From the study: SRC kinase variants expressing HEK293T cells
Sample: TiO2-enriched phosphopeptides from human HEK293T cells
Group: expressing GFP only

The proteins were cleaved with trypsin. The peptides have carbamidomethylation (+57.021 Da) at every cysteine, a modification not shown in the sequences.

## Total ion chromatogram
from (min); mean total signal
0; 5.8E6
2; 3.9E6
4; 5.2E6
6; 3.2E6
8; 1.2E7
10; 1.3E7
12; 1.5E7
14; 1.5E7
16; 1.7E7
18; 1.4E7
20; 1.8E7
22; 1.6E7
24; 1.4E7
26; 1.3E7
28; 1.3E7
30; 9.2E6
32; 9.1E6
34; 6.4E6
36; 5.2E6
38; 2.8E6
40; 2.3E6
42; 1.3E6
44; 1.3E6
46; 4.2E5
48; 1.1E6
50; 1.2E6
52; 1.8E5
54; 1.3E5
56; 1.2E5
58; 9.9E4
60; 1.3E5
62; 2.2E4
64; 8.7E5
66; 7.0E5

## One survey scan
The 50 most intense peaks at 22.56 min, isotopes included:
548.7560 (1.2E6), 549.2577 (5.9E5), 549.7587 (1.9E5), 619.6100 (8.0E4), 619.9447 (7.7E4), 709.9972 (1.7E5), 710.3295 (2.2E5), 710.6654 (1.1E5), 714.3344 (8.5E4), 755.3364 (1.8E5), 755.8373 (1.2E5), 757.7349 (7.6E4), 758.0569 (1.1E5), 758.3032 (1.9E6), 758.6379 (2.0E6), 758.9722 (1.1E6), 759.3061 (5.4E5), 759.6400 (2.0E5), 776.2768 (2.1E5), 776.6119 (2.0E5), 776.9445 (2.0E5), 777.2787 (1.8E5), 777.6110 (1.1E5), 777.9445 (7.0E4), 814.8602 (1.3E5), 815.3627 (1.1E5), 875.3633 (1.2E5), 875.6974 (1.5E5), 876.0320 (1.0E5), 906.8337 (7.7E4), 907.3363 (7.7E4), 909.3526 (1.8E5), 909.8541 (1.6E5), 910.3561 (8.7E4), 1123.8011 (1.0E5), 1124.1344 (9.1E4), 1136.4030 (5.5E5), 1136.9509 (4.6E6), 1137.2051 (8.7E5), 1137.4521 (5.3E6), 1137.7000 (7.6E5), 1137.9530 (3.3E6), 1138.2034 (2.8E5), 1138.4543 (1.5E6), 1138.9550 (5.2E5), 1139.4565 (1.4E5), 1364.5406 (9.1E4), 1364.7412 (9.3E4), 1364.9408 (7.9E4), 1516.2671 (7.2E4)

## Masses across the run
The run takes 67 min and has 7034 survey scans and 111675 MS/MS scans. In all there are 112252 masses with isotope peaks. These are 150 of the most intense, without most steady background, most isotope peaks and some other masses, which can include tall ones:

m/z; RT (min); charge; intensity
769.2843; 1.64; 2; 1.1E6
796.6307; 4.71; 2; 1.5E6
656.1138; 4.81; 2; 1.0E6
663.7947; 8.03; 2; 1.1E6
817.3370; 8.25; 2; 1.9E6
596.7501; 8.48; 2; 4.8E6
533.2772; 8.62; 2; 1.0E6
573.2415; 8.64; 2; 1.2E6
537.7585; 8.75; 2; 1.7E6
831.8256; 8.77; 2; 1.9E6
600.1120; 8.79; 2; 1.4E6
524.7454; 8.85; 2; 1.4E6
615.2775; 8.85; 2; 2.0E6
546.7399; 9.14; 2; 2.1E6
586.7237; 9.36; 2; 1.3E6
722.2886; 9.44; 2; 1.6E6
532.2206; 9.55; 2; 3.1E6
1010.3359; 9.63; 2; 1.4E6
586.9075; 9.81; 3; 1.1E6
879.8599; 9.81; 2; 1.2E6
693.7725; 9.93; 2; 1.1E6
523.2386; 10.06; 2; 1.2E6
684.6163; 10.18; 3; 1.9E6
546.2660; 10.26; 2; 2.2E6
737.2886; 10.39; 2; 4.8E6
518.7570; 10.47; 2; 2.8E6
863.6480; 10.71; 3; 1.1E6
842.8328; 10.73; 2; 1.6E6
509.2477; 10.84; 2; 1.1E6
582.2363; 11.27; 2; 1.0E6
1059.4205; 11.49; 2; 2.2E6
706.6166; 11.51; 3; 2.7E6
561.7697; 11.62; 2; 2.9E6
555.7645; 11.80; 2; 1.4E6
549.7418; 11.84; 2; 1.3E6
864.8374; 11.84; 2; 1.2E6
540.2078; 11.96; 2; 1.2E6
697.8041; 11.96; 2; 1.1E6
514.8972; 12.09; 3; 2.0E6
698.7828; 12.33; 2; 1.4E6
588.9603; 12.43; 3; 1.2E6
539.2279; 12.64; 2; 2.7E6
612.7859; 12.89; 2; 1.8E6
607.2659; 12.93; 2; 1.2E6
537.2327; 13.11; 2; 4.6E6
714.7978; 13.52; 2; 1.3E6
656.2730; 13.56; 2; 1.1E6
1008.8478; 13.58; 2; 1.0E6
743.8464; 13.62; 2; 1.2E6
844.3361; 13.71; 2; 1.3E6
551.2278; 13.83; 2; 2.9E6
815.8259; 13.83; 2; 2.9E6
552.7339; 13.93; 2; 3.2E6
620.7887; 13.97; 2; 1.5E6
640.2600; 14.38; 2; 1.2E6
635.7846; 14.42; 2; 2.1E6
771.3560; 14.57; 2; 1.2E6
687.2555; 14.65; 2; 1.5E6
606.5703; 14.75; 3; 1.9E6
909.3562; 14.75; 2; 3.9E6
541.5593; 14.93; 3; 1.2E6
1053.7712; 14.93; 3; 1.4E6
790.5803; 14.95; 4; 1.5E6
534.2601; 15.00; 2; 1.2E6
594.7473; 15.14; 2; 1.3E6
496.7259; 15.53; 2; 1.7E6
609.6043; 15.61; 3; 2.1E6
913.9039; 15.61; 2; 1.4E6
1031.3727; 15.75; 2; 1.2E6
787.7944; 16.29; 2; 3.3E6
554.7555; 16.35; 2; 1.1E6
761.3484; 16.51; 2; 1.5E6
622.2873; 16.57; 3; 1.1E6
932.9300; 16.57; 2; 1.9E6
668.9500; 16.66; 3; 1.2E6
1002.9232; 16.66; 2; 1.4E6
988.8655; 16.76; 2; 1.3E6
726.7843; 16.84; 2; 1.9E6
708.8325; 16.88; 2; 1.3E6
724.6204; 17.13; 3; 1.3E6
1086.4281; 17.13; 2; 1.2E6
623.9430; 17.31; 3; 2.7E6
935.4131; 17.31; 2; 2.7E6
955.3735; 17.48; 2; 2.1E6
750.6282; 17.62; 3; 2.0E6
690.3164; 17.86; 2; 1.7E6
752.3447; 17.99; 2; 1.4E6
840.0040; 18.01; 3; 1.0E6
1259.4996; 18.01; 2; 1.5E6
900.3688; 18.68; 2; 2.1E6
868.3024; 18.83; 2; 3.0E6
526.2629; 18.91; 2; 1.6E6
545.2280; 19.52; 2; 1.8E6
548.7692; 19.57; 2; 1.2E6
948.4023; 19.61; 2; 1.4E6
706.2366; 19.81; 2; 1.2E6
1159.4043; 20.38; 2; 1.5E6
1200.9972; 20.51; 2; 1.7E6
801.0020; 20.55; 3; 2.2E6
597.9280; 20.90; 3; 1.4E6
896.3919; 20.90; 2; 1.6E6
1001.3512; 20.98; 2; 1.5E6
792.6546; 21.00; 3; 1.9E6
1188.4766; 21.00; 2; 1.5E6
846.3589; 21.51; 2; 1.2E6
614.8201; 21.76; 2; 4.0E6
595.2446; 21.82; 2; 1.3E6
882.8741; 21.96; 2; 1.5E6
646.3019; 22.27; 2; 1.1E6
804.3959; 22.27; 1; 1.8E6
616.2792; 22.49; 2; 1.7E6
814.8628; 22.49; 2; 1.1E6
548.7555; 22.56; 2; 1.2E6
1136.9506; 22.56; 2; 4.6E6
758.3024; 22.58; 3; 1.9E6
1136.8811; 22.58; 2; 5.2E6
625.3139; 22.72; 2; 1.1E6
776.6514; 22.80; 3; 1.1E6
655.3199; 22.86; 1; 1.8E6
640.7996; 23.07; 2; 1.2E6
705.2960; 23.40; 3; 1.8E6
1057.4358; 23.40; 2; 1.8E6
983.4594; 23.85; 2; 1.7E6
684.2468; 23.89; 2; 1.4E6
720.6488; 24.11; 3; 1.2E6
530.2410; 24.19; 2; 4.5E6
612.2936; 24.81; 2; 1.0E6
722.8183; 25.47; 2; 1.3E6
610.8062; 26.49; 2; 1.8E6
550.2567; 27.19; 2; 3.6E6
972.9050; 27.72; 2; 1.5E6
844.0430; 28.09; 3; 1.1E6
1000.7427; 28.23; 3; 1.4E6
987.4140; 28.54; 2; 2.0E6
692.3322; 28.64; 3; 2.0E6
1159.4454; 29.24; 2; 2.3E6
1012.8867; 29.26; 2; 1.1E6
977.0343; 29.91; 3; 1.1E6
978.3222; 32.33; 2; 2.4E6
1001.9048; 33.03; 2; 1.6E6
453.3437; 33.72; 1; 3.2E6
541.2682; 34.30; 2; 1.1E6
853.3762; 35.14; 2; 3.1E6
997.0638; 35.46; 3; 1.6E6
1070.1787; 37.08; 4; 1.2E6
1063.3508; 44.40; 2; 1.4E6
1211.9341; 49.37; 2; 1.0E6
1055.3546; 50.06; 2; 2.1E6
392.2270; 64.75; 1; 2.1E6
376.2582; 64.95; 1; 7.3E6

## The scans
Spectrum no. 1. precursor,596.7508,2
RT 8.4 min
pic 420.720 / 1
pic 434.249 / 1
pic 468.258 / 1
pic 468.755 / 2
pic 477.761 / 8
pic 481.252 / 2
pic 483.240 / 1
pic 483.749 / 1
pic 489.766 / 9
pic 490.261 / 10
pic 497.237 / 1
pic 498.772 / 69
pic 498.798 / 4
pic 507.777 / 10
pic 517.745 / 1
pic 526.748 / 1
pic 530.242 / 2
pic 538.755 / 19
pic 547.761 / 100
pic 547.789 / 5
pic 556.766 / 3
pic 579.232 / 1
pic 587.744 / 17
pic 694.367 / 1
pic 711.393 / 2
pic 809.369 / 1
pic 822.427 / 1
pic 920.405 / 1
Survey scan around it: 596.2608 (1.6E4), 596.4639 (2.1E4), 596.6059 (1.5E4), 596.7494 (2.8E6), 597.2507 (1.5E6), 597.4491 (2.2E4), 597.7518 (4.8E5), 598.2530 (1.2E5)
Proposed peptide: ERS(ph)LS(ph)RER
Chance of being right: 0.99
From: Serine/arginine-rich splicing factor 3 (SRSF3, P84103)
Labelled peaks: 468.258 is b4-H3PO4, 483.240 is y7-H3PO4++, 547.761 is precursor-H3PO4++, 587.744 is precursor-H2O++, 809.369 is y6-H3PO4, 920.405 is b7-H3PO4

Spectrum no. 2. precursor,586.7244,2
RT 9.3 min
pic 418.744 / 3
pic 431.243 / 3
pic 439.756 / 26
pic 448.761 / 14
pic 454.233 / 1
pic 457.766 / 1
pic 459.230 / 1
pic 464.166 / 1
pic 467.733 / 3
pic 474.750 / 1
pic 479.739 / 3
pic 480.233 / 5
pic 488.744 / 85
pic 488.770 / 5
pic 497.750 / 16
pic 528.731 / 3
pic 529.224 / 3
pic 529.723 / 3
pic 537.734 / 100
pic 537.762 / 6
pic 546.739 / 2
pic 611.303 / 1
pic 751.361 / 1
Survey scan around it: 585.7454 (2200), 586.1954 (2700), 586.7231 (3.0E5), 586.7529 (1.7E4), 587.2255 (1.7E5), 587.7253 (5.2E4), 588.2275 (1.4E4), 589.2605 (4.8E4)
Proposed peptide: S(ph)RS(ph)AS(ph)LRR
Chance of being right: 0.90
From: Serine/arginine-rich splicing factor 7 (SRSF7, Q16629)
Labelled peaks: 454.233 is y7-H3PO4++, 464.166 is b4-H3PO4, 537.734 is precursor-H3PO4++, 611.303 is y4, 751.361 is y6-H3PO4

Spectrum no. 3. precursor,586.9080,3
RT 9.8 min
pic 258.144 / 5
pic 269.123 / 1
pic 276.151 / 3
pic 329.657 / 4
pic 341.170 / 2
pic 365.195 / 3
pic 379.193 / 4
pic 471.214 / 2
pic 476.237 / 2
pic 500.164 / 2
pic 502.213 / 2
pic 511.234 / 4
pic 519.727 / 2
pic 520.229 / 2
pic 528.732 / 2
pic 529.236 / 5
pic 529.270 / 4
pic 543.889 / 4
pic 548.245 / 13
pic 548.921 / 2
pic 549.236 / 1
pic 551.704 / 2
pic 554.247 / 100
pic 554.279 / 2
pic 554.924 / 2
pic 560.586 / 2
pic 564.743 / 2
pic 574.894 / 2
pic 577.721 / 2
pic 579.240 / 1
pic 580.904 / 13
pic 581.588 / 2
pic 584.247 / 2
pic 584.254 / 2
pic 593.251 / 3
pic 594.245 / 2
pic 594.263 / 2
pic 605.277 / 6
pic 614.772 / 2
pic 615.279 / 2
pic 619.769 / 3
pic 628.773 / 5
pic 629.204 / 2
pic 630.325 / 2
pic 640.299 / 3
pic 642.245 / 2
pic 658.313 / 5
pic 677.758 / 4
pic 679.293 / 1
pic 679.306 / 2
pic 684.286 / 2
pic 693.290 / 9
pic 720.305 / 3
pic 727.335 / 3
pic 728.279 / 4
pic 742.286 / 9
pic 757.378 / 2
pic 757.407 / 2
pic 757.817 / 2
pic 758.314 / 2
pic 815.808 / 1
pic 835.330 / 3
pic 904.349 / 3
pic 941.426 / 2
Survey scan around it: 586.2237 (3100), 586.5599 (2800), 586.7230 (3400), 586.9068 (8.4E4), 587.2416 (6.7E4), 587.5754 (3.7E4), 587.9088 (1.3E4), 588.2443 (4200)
Proposed peptide: ERDKEVS(ph)DDEAEEK
Chance of being right: 0.99
From: Heat shock protein HSP 90-alpha (HSP90AA1, P07900)
Labelled peaks: 258.144 is y2-H2O, 269.123 is b2-NH3, 276.151 is y2, 329.657 is b5++, 379.193 is b6++, 471.214 is b8-H3PO4++, 476.237 is y4, 502.213 is y9-H3PO4++, 528.732 is b9-H3PO4++, 529.270 is b4, 543.889 is y13+++, 554.247 is precursor-H3PO4+++, 577.721 is b9++, 580.904 is precursor-H2O+++, 593.251 is b10-H3PO4++, 605.277 is y5, 628.773 is b11-H3PO4++, 640.299 is b5-H2O, 642.245 is b10++, 658.313 is b5, 677.758 is b11++, 693.290 is b12-H3PO4++, 720.305 is y6, 728.279 is y12-H2O++, 742.286 is b12++, 757.378 is b6, 757.817 is b13-H3PO4++, 758.314 is b13-H3PO4++ M+1, 835.330 is y7, 904.349 is y8-H3PO4, 941.426 is b8-H3PO4

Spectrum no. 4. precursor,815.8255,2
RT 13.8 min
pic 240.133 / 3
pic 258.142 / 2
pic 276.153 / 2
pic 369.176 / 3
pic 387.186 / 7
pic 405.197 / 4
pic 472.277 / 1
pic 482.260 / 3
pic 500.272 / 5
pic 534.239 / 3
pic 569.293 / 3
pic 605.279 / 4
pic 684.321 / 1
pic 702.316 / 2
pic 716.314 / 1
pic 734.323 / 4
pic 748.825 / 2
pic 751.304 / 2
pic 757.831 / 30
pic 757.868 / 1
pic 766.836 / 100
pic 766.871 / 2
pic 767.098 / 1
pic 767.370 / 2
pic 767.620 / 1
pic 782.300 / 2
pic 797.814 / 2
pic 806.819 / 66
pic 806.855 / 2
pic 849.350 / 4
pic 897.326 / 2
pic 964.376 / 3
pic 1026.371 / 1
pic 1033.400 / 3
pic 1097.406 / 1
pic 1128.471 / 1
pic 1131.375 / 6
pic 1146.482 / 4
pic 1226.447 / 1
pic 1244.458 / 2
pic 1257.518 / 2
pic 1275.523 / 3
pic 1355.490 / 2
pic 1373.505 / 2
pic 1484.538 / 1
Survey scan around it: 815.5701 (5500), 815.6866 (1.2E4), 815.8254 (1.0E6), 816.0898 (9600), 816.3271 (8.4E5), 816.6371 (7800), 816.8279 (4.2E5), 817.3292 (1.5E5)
Proposed peptide: EKEIS(ph)DDEAEEEK
Chance of being right: 0.99
From: Heat shock protein HSP 90-beta (HSP90AB1, P08238)
Labelled peaks: 240.133 is b2-H2O, 258.142 is b2, 276.153 is y2, 369.176 is b3-H2O, 387.186 is b3, 405.197 is y3, 472.277 is a4, 482.260 is b4-H2O, 500.272 is b4, 534.239 is y4, 569.293 is b5-H3PO4, 605.279 is y5, 684.321 is b6-H3PO4, 702.316 is y12-H3PO4++, 716.314 is y6-H2O, 734.323 is y6, 751.304 is y12++, 766.836 is precursor-H3PO4++, 782.300 is b6, 806.819 is precursor-H2O++, 849.350 is y7, 897.326 is b7, 964.376 is y8, 1026.371 is b8, 1033.400 is y9-H3PO4, 1097.406 is b9, 1128.471 is b10-H3PO4, 1131.375 is y9, 1146.482 is y10-H3PO4, 1226.447 is b10, 1244.458 is y10, 1257.518 is b11-H3PO4, 1275.523 is y11-H3PO4, 1355.490 is b11, 1373.505 is y11, 1484.538 is b12

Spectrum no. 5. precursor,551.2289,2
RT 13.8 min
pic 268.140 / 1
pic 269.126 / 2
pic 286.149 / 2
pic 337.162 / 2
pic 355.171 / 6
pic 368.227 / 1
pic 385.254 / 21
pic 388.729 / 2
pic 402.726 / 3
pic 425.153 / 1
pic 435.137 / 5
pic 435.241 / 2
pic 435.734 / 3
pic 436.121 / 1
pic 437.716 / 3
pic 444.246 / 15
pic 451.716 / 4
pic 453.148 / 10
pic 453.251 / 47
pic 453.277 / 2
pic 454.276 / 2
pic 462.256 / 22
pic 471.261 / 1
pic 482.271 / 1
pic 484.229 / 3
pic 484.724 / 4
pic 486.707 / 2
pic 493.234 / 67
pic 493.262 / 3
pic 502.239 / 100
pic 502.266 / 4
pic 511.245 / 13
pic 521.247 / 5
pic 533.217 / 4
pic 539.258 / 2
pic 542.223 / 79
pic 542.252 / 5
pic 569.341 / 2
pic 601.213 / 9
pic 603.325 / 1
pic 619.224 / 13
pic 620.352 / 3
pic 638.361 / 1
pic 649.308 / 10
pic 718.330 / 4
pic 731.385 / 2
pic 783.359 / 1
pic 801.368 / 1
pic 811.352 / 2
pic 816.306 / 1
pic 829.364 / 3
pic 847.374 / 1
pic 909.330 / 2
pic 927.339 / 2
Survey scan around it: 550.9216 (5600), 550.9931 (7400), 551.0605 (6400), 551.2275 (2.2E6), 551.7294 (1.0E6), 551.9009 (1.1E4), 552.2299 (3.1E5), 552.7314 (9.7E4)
Proposed peptide: ERS(ph)PS(ph)PLR
Chance of being right: 0.99
From: Calcium-regulated heat-stable protein 1 (CARHSP1, Q9Y2V2)
Labelled peaks: 268.140 is b2-H2O, 269.126 is b2-NH3, 286.149 is b2, 355.171 is b3-H3PO4, 368.227 is y3-NH3, 385.254 is y3, 425.153 is a3, 435.137 is b3-H2O, 436.121 is b3-NH3, 437.716 is y7-H3PO4++, 453.148 is b3, 454.276 is y4-H3PO4, 486.707 is y7++, 502.239 is precursor-H3PO4++, 542.223 is precursor-H2O++, 619.224 is b5-H3PO4, 649.308 is y5, 718.330 is y6-H3PO4, 816.306 is y6, 829.364 is b7-H3PO4, 909.330 is b7-H2O, 927.339 is b7

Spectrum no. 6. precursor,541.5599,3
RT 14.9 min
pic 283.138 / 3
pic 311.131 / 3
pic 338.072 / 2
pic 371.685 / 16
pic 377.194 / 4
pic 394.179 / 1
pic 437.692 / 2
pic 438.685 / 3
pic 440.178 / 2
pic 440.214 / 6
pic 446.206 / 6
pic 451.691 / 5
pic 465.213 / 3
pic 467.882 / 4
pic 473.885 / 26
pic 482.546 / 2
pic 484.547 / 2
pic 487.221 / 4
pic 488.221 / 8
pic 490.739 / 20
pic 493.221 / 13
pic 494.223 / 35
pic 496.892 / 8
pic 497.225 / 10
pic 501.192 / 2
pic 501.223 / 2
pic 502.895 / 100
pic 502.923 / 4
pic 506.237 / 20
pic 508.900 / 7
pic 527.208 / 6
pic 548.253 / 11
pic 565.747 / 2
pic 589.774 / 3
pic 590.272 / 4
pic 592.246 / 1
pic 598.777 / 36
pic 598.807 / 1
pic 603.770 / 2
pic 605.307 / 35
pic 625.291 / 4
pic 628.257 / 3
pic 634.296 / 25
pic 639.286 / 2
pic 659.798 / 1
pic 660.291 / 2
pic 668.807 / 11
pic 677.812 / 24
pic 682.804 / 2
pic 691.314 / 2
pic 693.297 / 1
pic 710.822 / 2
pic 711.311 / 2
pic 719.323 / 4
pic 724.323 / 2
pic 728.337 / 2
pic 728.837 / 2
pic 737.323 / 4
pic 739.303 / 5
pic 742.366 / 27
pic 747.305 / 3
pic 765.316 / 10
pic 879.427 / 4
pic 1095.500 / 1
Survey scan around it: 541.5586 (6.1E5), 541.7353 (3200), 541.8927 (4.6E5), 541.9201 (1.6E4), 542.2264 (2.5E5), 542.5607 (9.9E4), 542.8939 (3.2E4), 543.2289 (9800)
Proposed peptide: S(ph)TSATDTHHVEMAR
Chance of being right: 0.80
Other possibilities: ST(ph)SATDTHHVEMAR (0.10); STS(ph)ATDTHHVEMAR (0.10)
Localization is not certain.
From: Branched-chain alpha-ketoacid dehydrogenase kinase (BCKDK, O14874)
Labelled peaks (first sequence): 338.072 is b3-H2O, 371.685 is y6++, 377.194 is y3, 440.214 is y7++, 490.739 is y8++, 506.237 is y4, 508.900 is precursor-H3PO4+++, 548.253 is y9++, 589.774 is y10-H2O++, 590.272 is y10-H2O++ M+1, 598.777 is y10++, 605.307 is y5, 625.291 is y11-H2O++, 634.296 is y11++, 668.807 is y12-H2O++, 677.812 is y12++, 719.323 is y13-H2O++, 728.337 is y13++, 728.837 is y13++ M+1, 742.366 is y6, 879.427 is y7, 1095.500 is y9

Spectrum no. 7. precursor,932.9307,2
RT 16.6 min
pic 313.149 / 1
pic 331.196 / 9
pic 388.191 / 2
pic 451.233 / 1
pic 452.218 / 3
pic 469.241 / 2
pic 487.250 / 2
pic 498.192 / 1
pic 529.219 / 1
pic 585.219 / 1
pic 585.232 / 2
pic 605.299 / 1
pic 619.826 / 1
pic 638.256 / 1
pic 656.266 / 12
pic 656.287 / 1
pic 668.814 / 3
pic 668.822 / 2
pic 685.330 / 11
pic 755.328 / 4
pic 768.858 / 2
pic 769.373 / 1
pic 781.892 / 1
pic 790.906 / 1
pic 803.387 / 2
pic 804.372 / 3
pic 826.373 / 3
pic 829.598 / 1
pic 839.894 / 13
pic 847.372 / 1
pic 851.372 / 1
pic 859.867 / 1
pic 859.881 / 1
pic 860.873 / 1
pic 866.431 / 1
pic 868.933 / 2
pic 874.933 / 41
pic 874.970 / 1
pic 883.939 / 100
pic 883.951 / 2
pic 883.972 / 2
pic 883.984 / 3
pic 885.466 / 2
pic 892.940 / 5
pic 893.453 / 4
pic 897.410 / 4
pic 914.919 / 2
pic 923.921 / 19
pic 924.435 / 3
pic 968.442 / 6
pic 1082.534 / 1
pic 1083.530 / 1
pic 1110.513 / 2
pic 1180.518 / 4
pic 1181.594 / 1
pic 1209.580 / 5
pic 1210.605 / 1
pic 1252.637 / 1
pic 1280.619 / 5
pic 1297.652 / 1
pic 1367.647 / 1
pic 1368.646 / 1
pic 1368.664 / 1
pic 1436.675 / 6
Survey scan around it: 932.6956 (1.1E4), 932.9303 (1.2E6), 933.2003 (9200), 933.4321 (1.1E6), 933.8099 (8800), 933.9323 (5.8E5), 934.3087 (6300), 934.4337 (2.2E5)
Proposed peptide: GEAAAERPGEAAVASS(ph)PSK
Chance of being right: 0.99
From: Myristoylated alanine-rich C-kinase substrate (MARCKS, P29966)
Labelled peaks: 331.196 is y3, 487.250 is y5-H3PO4, 498.192 is y4, 529.219 is b6, 585.232 is y5, 605.299 is b13++, 619.826 is y13-H3PO4++, 638.256 is y6-H2O, 656.266 is y6, 668.814 is y13++, 685.330 is b7, 755.328 is y7, 768.858 is y15++, 790.906 is y17-H3PO4++, 804.372 is y16++, 826.373 is y8, 839.894 is y17++, 851.372 is b18-NH3++, 859.867 is b18++, 883.939 is precursor-H3PO4++, 897.410 is y9, 923.921 is precursor-H2O++, 968.442 is b10, 1082.534 is y12-H3PO4, 1083.530 is y12-H3PO4 M+1, 1110.513 is b12, 1180.518 is y12, 1181.594 is a13, 1209.580 is b13, 1280.619 is b14, 1367.647 is b15, 1368.646 is b15 M+1, 1436.675 is b16-H3PO4

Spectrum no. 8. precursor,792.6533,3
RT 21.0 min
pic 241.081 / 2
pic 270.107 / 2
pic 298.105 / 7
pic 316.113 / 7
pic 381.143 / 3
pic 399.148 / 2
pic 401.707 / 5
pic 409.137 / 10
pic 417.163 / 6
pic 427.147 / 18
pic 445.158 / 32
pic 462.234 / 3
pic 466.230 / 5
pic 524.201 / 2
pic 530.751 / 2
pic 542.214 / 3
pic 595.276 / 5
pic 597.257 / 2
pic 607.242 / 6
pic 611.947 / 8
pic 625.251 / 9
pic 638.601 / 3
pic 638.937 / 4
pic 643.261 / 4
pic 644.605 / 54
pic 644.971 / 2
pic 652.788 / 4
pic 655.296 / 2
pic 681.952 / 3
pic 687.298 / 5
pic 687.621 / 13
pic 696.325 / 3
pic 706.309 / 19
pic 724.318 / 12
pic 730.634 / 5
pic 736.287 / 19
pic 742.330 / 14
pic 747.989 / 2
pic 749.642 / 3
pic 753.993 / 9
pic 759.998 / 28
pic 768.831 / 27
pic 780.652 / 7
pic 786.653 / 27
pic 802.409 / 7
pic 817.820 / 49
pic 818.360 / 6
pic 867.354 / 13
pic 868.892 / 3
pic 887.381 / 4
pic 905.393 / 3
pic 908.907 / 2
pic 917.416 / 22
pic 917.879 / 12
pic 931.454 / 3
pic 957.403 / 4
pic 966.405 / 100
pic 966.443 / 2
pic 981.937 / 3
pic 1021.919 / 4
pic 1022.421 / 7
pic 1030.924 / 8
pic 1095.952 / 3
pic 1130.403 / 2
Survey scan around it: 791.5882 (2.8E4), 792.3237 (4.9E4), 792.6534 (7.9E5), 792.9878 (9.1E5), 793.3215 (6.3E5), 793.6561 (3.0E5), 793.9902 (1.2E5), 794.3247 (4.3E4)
Proposed peptide: EGEEPTVYS(ph)DEEEPKDESAR
Chance of being right: 0.99
From: Membrane-associated progesterone receptor component 1 (PGRMC1, O00264)
Labelled peaks: 298.105 is b3-H2O, 316.113 is b3, 401.707 is y7++, 417.163 is a4, 427.147 is b4-H2O, 445.158 is b4, 462.234 is y4, 466.230 is y8++, 524.201 is b5-H2O, 530.751 is y9++, 542.214 is b5, 595.276 is y10++, 625.251 is b6-H2O, 643.261 is b6, 652.788 is y11++, 687.298 is y12-H3PO4++, 687.621 is y17+++, 724.318 is b7-H2O, 730.634 is y18+++, 736.287 is y12++, 742.330 is b7, 749.642 is y19+++, 759.998 is precursor-H3PO4+++, 768.831 is y13-H3PO4++, 786.653 is precursor-H2O+++, 802.409 is y7, 817.820 is y13++, 818.360 is y14-H3PO4++, 867.354 is y14++, 868.892 is y15-H3PO4++, 887.381 is b8-H2O, 905.393 is b8, 917.416 is y16-H3PO4++, 917.879 is y15++, 931.454 is y8, 957.403 is y16-H2O++, 966.405 is y16++, 981.937 is y17-H3PO4++, 1021.919 is y17-H2O++, 1022.421 is y17-NH3++, 1030.924 is y17++

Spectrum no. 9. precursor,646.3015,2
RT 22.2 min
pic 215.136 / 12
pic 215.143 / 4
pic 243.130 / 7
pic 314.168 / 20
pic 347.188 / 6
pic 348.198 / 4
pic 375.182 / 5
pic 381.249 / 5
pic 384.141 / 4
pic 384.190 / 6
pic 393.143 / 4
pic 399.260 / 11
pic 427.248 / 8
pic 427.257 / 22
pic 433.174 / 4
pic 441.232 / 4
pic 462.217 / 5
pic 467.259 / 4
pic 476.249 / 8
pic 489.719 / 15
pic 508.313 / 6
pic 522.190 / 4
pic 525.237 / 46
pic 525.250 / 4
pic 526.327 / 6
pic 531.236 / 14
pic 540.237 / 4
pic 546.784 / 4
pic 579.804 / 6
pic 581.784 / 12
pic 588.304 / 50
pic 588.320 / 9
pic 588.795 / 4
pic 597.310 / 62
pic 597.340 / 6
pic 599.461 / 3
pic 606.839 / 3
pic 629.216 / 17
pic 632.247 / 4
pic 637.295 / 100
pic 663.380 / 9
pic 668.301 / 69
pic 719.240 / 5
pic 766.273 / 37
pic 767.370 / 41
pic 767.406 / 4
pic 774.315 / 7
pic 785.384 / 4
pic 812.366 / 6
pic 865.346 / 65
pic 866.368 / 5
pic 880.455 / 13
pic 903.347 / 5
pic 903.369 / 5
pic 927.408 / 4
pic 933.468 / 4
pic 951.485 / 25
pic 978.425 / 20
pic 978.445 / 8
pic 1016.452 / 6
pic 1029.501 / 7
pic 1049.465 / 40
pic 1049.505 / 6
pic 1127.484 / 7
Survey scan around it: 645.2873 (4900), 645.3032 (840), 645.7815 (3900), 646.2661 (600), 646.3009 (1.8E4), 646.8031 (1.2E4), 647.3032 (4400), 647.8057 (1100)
Proposed peptide: EIAIVHS(ph)DAEK
Chance of being right: 0.99
From: Pinin (PNN, Q9H307)
Labelled peaks: 215.136 is a2, 243.130 is b2, 314.168 is b3, 347.188 is y3, 384.190 is y7-H3PO4++, 399.260 is a4, 427.257 is b4, 433.174 is y7++, 462.217 is y4, 476.249 is y9-H3PO4++, 489.719 is y8++, 508.313 is b5-H2O, 525.237 is y9++, 526.327 is b5, 531.236 is y5-H3PO4, 581.784 is y10++, 597.310 is precursor-H3PO4++, 629.216 is y5, 637.295 is precursor-H2O++, 663.380 is b6, 668.301 is y6-H3PO4, 766.273 is y6, 767.370 is y7-H3PO4, 812.366 is b7-H2O, 865.346 is y7, 880.455 is y8-H3PO4, 927.408 is b8-H2O, 951.485 is y9-H3PO4, 978.425 is y8, 1016.452 is b9, 1049.465 is y9, 1127.484 is b10-H2O

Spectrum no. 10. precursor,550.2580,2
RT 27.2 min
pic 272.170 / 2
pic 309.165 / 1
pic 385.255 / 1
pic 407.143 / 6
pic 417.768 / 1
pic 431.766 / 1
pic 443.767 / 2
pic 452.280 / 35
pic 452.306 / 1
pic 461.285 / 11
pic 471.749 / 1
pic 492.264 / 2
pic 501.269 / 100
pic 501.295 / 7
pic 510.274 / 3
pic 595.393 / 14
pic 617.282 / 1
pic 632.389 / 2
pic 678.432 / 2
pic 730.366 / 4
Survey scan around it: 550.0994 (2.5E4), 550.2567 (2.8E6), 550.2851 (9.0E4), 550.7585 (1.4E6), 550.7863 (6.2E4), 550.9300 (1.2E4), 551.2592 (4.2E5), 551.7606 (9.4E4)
Proposed peptide: S(ph)RT(ph)PLLPR
Chance of being right: 0.99
From: Serine/arginine repetitive matrix protein 2 (SRRM2, Q9UQ35)
Labelled peaks: 272.170 is y2, 385.255 is y3, 407.143 is b3-H3PO4, 417.768 is y7-H3PO4++, 501.269 is precursor-H3PO4++, 595.393 is y5, 617.282 is b5-H3PO4, 678.432 is y6-H3PO4, 730.366 is b6-H3PO4

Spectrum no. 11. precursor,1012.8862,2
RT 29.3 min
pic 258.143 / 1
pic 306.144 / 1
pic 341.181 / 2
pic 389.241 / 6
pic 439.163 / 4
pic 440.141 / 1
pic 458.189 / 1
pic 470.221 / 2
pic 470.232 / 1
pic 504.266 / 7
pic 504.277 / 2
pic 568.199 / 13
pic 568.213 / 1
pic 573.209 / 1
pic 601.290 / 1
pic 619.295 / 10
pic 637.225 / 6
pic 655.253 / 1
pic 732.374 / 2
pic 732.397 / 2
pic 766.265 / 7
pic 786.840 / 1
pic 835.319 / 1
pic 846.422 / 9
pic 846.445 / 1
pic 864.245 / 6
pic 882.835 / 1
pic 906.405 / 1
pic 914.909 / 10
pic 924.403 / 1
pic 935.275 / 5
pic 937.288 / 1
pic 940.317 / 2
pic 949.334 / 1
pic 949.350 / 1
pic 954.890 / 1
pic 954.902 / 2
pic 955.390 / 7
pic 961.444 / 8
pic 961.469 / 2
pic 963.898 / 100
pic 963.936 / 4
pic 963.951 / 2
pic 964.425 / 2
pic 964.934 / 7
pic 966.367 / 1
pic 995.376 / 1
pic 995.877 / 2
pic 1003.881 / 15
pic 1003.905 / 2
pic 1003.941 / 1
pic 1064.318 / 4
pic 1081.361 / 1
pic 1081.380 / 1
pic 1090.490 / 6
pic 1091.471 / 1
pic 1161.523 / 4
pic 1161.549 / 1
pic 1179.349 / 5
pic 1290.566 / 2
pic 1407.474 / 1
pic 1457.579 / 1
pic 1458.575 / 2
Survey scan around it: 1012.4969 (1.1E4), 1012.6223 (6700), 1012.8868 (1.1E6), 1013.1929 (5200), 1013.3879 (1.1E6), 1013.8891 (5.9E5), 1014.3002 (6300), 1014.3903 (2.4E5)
Proposed peptide: KET(ph)ES(ph)EAEDNLDDLEK
Chance of being right: 0.99
From: Serine/arginine repetitive matrix protein 1 (SRRM1, Q8IYB3)
Labelled peaks: 258.143 is b2, 341.181 is b3-H3PO4, 389.241 is y3, 439.163 is b3, 458.189 is internal-DNLD, 470.221 is b4-H3PO4, 504.266 is y4, 568.199 is b4, 601.290 is y5-H2O, 619.295 is y5, 637.225 is b5-H3PO4, 732.374 is y6, 766.265 is b6-H3PO4, 835.319 is y14-H3PO4++, 846.422 is y7, 864.245 is b6, 935.275 is b7, 940.317 is y15-NH3++, 961.444 is y8, 963.898 is precursor-H3PO4++, 1003.881 is precursor-H2O++, 1064.318 is b8, 1081.380 is b9-H3PO4, 1090.490 is y9, 1161.523 is y10, 1179.349 is b9, 1290.566 is y11, 1457.579 is y12, 1458.575 is y12 M+1

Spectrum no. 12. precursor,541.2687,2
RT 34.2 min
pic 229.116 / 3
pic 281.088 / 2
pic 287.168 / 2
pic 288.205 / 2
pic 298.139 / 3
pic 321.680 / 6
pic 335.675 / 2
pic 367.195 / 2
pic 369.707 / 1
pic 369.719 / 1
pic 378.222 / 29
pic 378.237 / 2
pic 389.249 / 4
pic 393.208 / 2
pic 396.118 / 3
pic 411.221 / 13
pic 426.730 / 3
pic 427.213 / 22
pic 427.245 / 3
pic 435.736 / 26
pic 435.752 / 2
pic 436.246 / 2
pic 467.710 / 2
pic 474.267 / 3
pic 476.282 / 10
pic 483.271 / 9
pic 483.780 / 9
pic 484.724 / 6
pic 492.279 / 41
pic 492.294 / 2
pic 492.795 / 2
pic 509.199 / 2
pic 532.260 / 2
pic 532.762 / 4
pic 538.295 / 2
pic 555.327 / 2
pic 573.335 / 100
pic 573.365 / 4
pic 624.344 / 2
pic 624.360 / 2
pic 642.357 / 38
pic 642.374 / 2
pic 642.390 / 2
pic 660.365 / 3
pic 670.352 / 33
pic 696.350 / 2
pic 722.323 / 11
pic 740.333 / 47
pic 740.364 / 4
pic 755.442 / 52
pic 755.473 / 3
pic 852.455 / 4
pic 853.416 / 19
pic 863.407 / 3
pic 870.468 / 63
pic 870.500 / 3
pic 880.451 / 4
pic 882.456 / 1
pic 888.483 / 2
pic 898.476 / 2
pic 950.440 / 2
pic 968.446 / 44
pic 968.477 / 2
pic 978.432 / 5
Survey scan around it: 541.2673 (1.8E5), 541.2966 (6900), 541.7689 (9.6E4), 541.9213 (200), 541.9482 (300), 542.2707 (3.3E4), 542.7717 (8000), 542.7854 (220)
Proposed peptide: IDIS(ph)PSTLR
Chance of being right: 0.99
From: Bcl-2-associated transcription factor 1 (BCLAF1, Q9NYF8)
Labelled peaks: 229.116 is b2, 281.088 is internal-IS(ph), 287.168 is y5++, 288.205 is y2, 321.680 is y6-H3PO4++, 378.222 is y7-H3PO4++, 389.249 is y3, 396.118 is internal-DIS(ph), 411.221 is b4-H3PO4, 427.213 is y7++, 435.736 is y8-H3PO4++, 476.282 is y4, 484.724 is y8++, 492.279 is precursor-H3PO4++, 509.199 is b4, 532.260 is precursor-H2O++, 532.762 is precursor-NH3++, 555.327 is y5-H2O, 573.335 is y5, 642.357 is y6-H3PO4, 696.350 is b7-H3PO4, 722.323 is y6-H2O, 740.333 is y6, 755.442 is y7-H3PO4, 853.416 is y7, 870.468 is y8-H3PO4, 950.440 is y8-H2O, 968.446 is y8

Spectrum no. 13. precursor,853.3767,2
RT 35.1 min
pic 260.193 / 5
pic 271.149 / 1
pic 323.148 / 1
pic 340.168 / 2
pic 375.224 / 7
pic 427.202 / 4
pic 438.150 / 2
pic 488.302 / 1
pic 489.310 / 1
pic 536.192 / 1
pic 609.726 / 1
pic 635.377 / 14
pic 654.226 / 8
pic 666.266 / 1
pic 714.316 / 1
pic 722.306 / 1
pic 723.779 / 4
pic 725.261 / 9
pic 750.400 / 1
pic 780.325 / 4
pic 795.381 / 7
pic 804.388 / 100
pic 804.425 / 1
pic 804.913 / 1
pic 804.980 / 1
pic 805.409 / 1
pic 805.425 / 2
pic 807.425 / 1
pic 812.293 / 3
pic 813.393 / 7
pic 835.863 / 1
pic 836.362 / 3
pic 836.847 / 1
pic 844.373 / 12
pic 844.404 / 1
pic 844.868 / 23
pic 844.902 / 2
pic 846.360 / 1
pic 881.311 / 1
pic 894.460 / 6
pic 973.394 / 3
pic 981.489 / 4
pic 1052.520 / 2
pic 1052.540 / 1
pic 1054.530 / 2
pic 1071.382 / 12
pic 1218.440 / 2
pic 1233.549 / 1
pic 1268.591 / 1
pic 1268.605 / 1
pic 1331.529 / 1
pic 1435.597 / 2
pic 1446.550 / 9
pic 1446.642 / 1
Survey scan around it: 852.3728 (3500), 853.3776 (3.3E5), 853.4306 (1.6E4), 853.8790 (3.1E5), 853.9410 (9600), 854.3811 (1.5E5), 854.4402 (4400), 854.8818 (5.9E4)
Proposed peptide: RNS(ph)SEASSGDFLDLK
Chance of being right: 0.98
From: Jupiter microtubule associated homolog 1 (JPT1, Q9UK76)
Labelled peaks: 260.193 is y2, 271.149 is b2, 340.168 is b3-H3PO4, 375.224 is y3, 427.202 is b4-H3PO4, 438.150 is b3, 488.302 is y4, 536.192 is b10++, 609.726 is b11++, 635.377 is y5, 654.226 is b5, 666.266 is b12++, 714.316 is b7-H3PO4, 723.779 is b13++, 725.261 is b6, 750.400 is y6, 780.325 is b14++, 804.388 is precursor-H3PO4++, 807.425 is y7, 812.293 is b7, 844.373 is precursor-H2O++, 844.868 is precursor-NH3++, 881.311 is b8-H2O, 894.460 is y8, 973.394 is b10-H3PO4, 981.489 is y9, 1052.520 is y10, 1071.382 is b10, 1218.440 is b11, 1233.549 is b12-H3PO4, 1268.605 is y12, 1331.529 is b12, 1435.597 is y13, 1446.550 is b13

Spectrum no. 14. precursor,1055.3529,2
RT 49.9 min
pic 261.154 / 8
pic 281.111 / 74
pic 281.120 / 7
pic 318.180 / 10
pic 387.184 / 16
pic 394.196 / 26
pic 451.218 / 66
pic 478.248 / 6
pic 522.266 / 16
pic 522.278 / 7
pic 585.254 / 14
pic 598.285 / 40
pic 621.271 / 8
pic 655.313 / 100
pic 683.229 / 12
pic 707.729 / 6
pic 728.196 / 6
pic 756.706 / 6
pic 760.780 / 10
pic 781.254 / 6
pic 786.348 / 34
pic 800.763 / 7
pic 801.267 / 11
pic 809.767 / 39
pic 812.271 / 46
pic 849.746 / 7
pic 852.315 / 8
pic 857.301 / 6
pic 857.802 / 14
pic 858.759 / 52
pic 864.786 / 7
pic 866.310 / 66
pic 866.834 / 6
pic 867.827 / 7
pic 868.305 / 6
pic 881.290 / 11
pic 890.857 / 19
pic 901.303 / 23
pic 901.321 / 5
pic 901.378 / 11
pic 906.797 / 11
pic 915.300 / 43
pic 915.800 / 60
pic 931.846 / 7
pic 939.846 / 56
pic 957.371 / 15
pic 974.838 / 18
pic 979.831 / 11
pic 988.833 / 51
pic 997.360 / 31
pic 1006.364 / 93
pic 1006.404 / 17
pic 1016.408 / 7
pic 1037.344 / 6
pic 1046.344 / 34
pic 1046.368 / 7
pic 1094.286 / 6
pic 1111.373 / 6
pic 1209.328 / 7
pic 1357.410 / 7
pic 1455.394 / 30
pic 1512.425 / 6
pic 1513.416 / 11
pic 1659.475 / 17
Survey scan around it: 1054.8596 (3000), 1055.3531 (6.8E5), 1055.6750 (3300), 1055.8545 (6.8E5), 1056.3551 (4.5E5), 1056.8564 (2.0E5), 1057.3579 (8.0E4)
Proposed peptide: KEES(ph)EES(ph)DDDMGFGLFD
Chance of being right: 0.99
From: Large ribosomal subunit protein P2 (RPLP2, P05387) (or a close relative)
Labelled peaks: 281.111 is y2, 318.180 is internal-FGL, 387.184 is b3, 394.196 is y3, 451.218 is y4, 585.254 is b5-H3PO4, 598.285 is y5, 655.313 is y6, 683.229 is b5, 707.729 is b12-H3PO4++, 728.196 is b11++, 756.706 is b12++, 781.254 is b13-H3PO4++, 786.348 is y7, 809.767 is b14-H3PO4++, 812.271 is b6, 849.746 is b14-H2O++, 858.759 is b14++, 866.310 is b15-H3PO4++, 881.290 is b7-H3PO4, 901.378 is y8, 906.797 is b15-NH3++, 915.300 is b15++, 915.800 is b15++ M+1, 939.846 is b16-H3PO4++, 979.831 is b16-H2O++, 988.833 is b16++, 1006.364 is precursor-H3PO4++, 1016.408 is y9, 1046.344 is precursor-H2O++, 1094.286 is b8, 1209.328 is b9, 1357.410 is b11-H3PO4, 1455.394 is b11, 1512.425 is b12, 1513.416 is b12 M+1, 1659.475 is b13

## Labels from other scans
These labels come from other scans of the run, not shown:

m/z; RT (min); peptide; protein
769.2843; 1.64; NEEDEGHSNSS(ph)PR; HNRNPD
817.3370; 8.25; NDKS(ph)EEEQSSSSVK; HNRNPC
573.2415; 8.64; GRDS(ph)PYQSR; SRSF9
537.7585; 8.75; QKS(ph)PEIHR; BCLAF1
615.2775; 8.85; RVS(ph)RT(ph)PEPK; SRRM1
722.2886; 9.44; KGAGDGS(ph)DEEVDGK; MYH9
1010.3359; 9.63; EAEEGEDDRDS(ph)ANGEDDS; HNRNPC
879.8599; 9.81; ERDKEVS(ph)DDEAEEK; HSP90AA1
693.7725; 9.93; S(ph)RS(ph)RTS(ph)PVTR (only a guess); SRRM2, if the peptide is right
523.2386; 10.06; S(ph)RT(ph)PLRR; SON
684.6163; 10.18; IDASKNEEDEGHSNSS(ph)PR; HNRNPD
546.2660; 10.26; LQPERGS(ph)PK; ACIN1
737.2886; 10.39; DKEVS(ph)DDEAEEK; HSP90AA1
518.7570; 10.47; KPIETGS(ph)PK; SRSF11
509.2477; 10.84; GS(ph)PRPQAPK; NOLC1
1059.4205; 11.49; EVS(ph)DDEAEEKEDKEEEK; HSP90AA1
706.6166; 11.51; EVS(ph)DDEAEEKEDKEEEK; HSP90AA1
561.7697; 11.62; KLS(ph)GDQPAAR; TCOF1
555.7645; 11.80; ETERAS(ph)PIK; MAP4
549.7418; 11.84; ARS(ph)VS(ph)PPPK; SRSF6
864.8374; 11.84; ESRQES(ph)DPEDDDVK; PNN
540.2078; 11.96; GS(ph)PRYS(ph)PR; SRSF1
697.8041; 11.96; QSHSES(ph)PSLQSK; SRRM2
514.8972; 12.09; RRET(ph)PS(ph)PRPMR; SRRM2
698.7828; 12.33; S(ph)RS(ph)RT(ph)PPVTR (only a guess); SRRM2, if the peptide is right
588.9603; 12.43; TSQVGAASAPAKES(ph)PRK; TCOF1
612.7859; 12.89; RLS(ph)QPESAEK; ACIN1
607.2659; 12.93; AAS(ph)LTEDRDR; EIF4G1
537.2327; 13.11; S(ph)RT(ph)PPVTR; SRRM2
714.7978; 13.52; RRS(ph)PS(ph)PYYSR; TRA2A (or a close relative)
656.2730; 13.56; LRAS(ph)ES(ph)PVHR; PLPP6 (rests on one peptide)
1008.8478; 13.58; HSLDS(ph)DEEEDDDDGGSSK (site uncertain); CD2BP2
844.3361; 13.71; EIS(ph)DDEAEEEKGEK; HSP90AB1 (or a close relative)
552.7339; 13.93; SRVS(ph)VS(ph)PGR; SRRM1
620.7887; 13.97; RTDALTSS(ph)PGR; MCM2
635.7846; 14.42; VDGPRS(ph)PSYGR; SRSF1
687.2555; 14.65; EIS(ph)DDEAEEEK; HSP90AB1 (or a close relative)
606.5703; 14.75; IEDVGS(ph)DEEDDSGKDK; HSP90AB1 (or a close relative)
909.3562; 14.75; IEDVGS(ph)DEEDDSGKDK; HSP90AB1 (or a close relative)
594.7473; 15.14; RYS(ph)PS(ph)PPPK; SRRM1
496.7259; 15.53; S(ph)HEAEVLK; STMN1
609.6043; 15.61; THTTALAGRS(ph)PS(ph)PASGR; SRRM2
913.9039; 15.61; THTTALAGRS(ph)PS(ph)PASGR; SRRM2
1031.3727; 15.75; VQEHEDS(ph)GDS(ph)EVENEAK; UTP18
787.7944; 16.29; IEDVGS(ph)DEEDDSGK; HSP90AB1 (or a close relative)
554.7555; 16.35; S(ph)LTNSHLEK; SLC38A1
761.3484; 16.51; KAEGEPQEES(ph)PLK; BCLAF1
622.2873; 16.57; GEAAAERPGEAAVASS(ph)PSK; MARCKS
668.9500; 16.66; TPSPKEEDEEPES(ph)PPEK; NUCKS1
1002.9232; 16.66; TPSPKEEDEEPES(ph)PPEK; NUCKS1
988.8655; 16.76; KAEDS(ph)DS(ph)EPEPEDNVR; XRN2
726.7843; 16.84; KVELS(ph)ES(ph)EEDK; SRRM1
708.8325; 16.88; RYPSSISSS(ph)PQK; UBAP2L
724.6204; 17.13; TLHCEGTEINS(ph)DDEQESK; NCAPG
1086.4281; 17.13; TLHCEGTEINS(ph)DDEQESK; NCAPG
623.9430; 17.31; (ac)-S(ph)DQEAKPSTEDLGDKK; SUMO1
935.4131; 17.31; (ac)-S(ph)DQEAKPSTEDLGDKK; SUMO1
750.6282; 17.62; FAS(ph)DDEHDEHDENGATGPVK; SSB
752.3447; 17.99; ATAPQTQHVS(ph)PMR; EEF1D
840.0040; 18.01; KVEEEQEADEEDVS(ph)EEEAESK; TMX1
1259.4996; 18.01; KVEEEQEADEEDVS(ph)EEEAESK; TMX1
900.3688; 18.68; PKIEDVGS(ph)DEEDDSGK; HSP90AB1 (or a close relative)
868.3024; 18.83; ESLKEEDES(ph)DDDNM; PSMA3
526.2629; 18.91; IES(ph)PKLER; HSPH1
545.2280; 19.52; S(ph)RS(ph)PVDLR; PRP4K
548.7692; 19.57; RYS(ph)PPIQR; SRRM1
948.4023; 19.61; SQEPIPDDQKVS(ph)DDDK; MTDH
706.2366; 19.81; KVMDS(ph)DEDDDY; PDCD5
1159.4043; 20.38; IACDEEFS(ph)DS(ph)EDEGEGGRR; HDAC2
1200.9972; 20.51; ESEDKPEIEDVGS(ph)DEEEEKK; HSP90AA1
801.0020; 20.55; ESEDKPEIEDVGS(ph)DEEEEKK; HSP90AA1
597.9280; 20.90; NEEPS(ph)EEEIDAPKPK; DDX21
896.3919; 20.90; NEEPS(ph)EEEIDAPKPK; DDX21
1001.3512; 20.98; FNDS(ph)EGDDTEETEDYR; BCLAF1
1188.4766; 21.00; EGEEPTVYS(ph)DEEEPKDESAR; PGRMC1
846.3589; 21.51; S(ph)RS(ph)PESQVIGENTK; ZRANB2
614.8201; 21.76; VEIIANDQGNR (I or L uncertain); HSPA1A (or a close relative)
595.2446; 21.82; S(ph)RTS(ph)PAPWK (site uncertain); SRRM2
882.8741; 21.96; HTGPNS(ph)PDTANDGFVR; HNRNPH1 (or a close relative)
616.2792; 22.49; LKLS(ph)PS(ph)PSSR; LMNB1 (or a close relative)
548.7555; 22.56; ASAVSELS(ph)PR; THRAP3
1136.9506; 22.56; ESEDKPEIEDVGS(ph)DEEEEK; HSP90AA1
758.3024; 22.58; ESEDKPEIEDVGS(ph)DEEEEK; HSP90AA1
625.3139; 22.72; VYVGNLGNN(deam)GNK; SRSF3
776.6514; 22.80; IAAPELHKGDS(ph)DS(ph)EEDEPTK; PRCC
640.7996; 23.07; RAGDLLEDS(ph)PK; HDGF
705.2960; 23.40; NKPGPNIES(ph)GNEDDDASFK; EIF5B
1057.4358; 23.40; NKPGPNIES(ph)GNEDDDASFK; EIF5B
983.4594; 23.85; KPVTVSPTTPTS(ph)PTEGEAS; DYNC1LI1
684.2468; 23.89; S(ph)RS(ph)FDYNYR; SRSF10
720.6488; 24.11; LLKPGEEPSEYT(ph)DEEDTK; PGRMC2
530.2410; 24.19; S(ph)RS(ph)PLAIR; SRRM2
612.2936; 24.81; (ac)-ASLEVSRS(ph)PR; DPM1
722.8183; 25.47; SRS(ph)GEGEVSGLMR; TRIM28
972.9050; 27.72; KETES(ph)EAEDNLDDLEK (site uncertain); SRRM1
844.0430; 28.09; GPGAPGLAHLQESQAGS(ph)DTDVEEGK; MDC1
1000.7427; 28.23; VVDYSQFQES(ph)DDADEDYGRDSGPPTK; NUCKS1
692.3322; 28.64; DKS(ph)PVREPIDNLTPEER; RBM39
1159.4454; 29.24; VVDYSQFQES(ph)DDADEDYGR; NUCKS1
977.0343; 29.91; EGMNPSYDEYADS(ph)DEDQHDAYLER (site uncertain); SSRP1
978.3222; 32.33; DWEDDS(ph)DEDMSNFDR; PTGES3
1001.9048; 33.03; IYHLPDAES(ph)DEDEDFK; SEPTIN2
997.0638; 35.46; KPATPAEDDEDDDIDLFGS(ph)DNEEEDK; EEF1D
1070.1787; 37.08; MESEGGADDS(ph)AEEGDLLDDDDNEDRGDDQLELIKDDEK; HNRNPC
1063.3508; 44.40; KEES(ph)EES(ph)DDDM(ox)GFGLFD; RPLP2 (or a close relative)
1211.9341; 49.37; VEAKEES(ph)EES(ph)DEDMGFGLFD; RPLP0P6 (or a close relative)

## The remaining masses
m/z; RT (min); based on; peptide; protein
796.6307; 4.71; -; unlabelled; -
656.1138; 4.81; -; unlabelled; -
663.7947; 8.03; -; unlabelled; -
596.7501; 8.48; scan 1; ERS(ph)LS(ph)RER; SRSF3
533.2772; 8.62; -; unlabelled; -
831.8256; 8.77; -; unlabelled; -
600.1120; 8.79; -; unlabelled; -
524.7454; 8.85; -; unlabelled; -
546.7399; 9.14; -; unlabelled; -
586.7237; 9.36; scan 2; S(ph)RS(ph)AS(ph)LRR; SRSF7
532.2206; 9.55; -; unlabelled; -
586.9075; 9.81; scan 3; ERDKEVS(ph)DDEAEEK; HSP90AA1
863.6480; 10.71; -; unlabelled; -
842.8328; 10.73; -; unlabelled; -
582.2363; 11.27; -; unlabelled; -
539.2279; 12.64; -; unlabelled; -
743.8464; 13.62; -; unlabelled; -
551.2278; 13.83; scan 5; ERS(ph)PS(ph)PLR; CARHSP1
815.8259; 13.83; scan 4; EKEIS(ph)DDEAEEEK; HSP90AB1
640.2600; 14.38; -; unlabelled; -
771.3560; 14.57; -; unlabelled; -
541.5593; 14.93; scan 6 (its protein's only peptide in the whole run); S(ph)TSATDTHHVEMAR (site uncertain); BCKDK (rests on one peptide)
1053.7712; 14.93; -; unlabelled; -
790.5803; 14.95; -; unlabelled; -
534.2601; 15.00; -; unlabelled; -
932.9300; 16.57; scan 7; GEAAAERPGEAAVASS(ph)PSK; MARCKS
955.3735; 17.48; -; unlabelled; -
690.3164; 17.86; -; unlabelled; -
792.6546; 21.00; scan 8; EGEEPTVYS(ph)DEEEPKDESAR; PGRMC1
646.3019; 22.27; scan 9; EIAIVHS(ph)DAEK; PNN
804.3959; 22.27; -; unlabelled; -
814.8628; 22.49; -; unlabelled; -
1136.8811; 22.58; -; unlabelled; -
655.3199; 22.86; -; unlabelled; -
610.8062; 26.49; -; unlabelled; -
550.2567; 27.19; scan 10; S(ph)RT(ph)PLLPR; SRRM2
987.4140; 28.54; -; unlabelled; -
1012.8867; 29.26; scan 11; KET(ph)ES(ph)EAEDNLDDLEK; SRRM1
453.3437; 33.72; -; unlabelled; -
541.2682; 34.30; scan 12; IDIS(ph)PSTLR; BCLAF1
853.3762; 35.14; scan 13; RNS(ph)SEASSGDFLDLK; JPT1
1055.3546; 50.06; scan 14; KEES(ph)EES(ph)DDDMGFGLFD; RPLP2 (or a close relative)
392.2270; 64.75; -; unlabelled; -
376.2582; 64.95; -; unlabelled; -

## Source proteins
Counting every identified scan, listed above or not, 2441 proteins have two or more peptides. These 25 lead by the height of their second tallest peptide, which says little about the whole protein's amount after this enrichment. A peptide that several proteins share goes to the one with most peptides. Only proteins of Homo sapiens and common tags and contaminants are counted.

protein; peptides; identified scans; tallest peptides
Heat shock protein HSP 90-alpha (HSP90AA1, P07900); 56; 227; 4.8E6 4.6E6 2.7E6
Serine/arginine repetitive matrix protein 2 (SRRM2, Q9UQ35); 145; 720; 4.6E6 4.5E6 3.6E6
Heat shock protein HSP 90-beta (HSP90AB1, P08238); 35; 161; 3.9E6 3.3E6 2.9E6
Serine/arginine repetitive matrix protein 1 (SRRM1, Q8IYB3); 55; 320; 3.2E6 2.0E6 1.9E6
Calnexin (CANX, P27824); 15; 154; 3.8E6 1.8E6 1.1E6
Apoptotic chromatin condensation inducer in the nucleus (ACIN1, Q9UKV3); 24; 72; 2.2E6 1.8E6 6.9E5
Bcl-2-associated transcription factor 1 (BCLAF1, Q9NYF8); 38; 152; 1.8E6 1.7E6 1.5E6
Nuclear ubiquitous casein and cyclin-dependent kinase substrate 1 (NUCKS1, Q9H1E3); 28; 259; 2.3E6 1.4E6 1.4E6
Elongation factor 1-delta (EEF1D, P29692); 28; 118; 1.6E6 1.4E6 6.1E4
Heterogeneous nuclear ribonucleoproteins C1/C2 (HNRNPC, P07910); 21; 111; 1.9E6 1.4E6 1.2E6
Eukaryotic translation initiation factor 5B (EIF5B, O60841); 20; 101; 1.8E6 1.2E6 8.0E5
Treacle protein (TCOF1, Q13428); 21; 68; 2.9E6 1.2E6 4.1E5
Serine/arginine-rich splicing factor 1 (SRSF1, Q07955); 9; 28; 2.1E6 1.2E6 1.1E6
Heterogeneous nuclear ribonucleoprotein D0 (HNRNPD, Q14103); 7; 60; 1.9E6 1.1E6 3.5E4
Pinin (PNN, Q9H307); 13; 42; 1.2E6 1.1E6 3.8E5
Serine/arginine-rich splicing factor 3 (SRSF3, P84103); 5; 14; 4.8E6 1.1E6 3.1E4
CD2 antigen cytoplasmic tail-binding protein 2 (CD2BP2, O95400); 6; 23; 1.0E6 8.9E5 8.7E4
DNA replication licensing factor MCM2 (MCM2, P49736); 18; 67; 1.5E6 8.6E5 8.1E5
Zinc finger Ran-binding domain-containing protein 2 (ZRANB2, O95218); 14; 58; 1.1E6 8.6E5 6.6E5
Serine/threonine-protein kinase PRP4 homolog (PRP4K, Q13523); 17; 42; 1.8E6 8.3E5 5.4E5
Serine/arginine-rich splicing factor 7 (SRSF7, Q16629); 7; 15; 2.1E6 7.8E5 1.7E5
Heterogeneous nuclear ribonucleoprotein K (HNRNPK, P61978); 10; 26; 8.2E5 7.5E5 7.6E4
HIRA-interacting protein 3 (HIRIP3, Q9BW71); 20; 86; 7.7E5 7.1E5 5.8E5
Nucleolar RNA helicase 2 (DDX21, Q9NR30); 20; 68; 1.6E6 6.8E5 6.4E5
Myosin-9 (MYH9, P35579); 23; 53; 1.6E6 6.7E5 1.1E5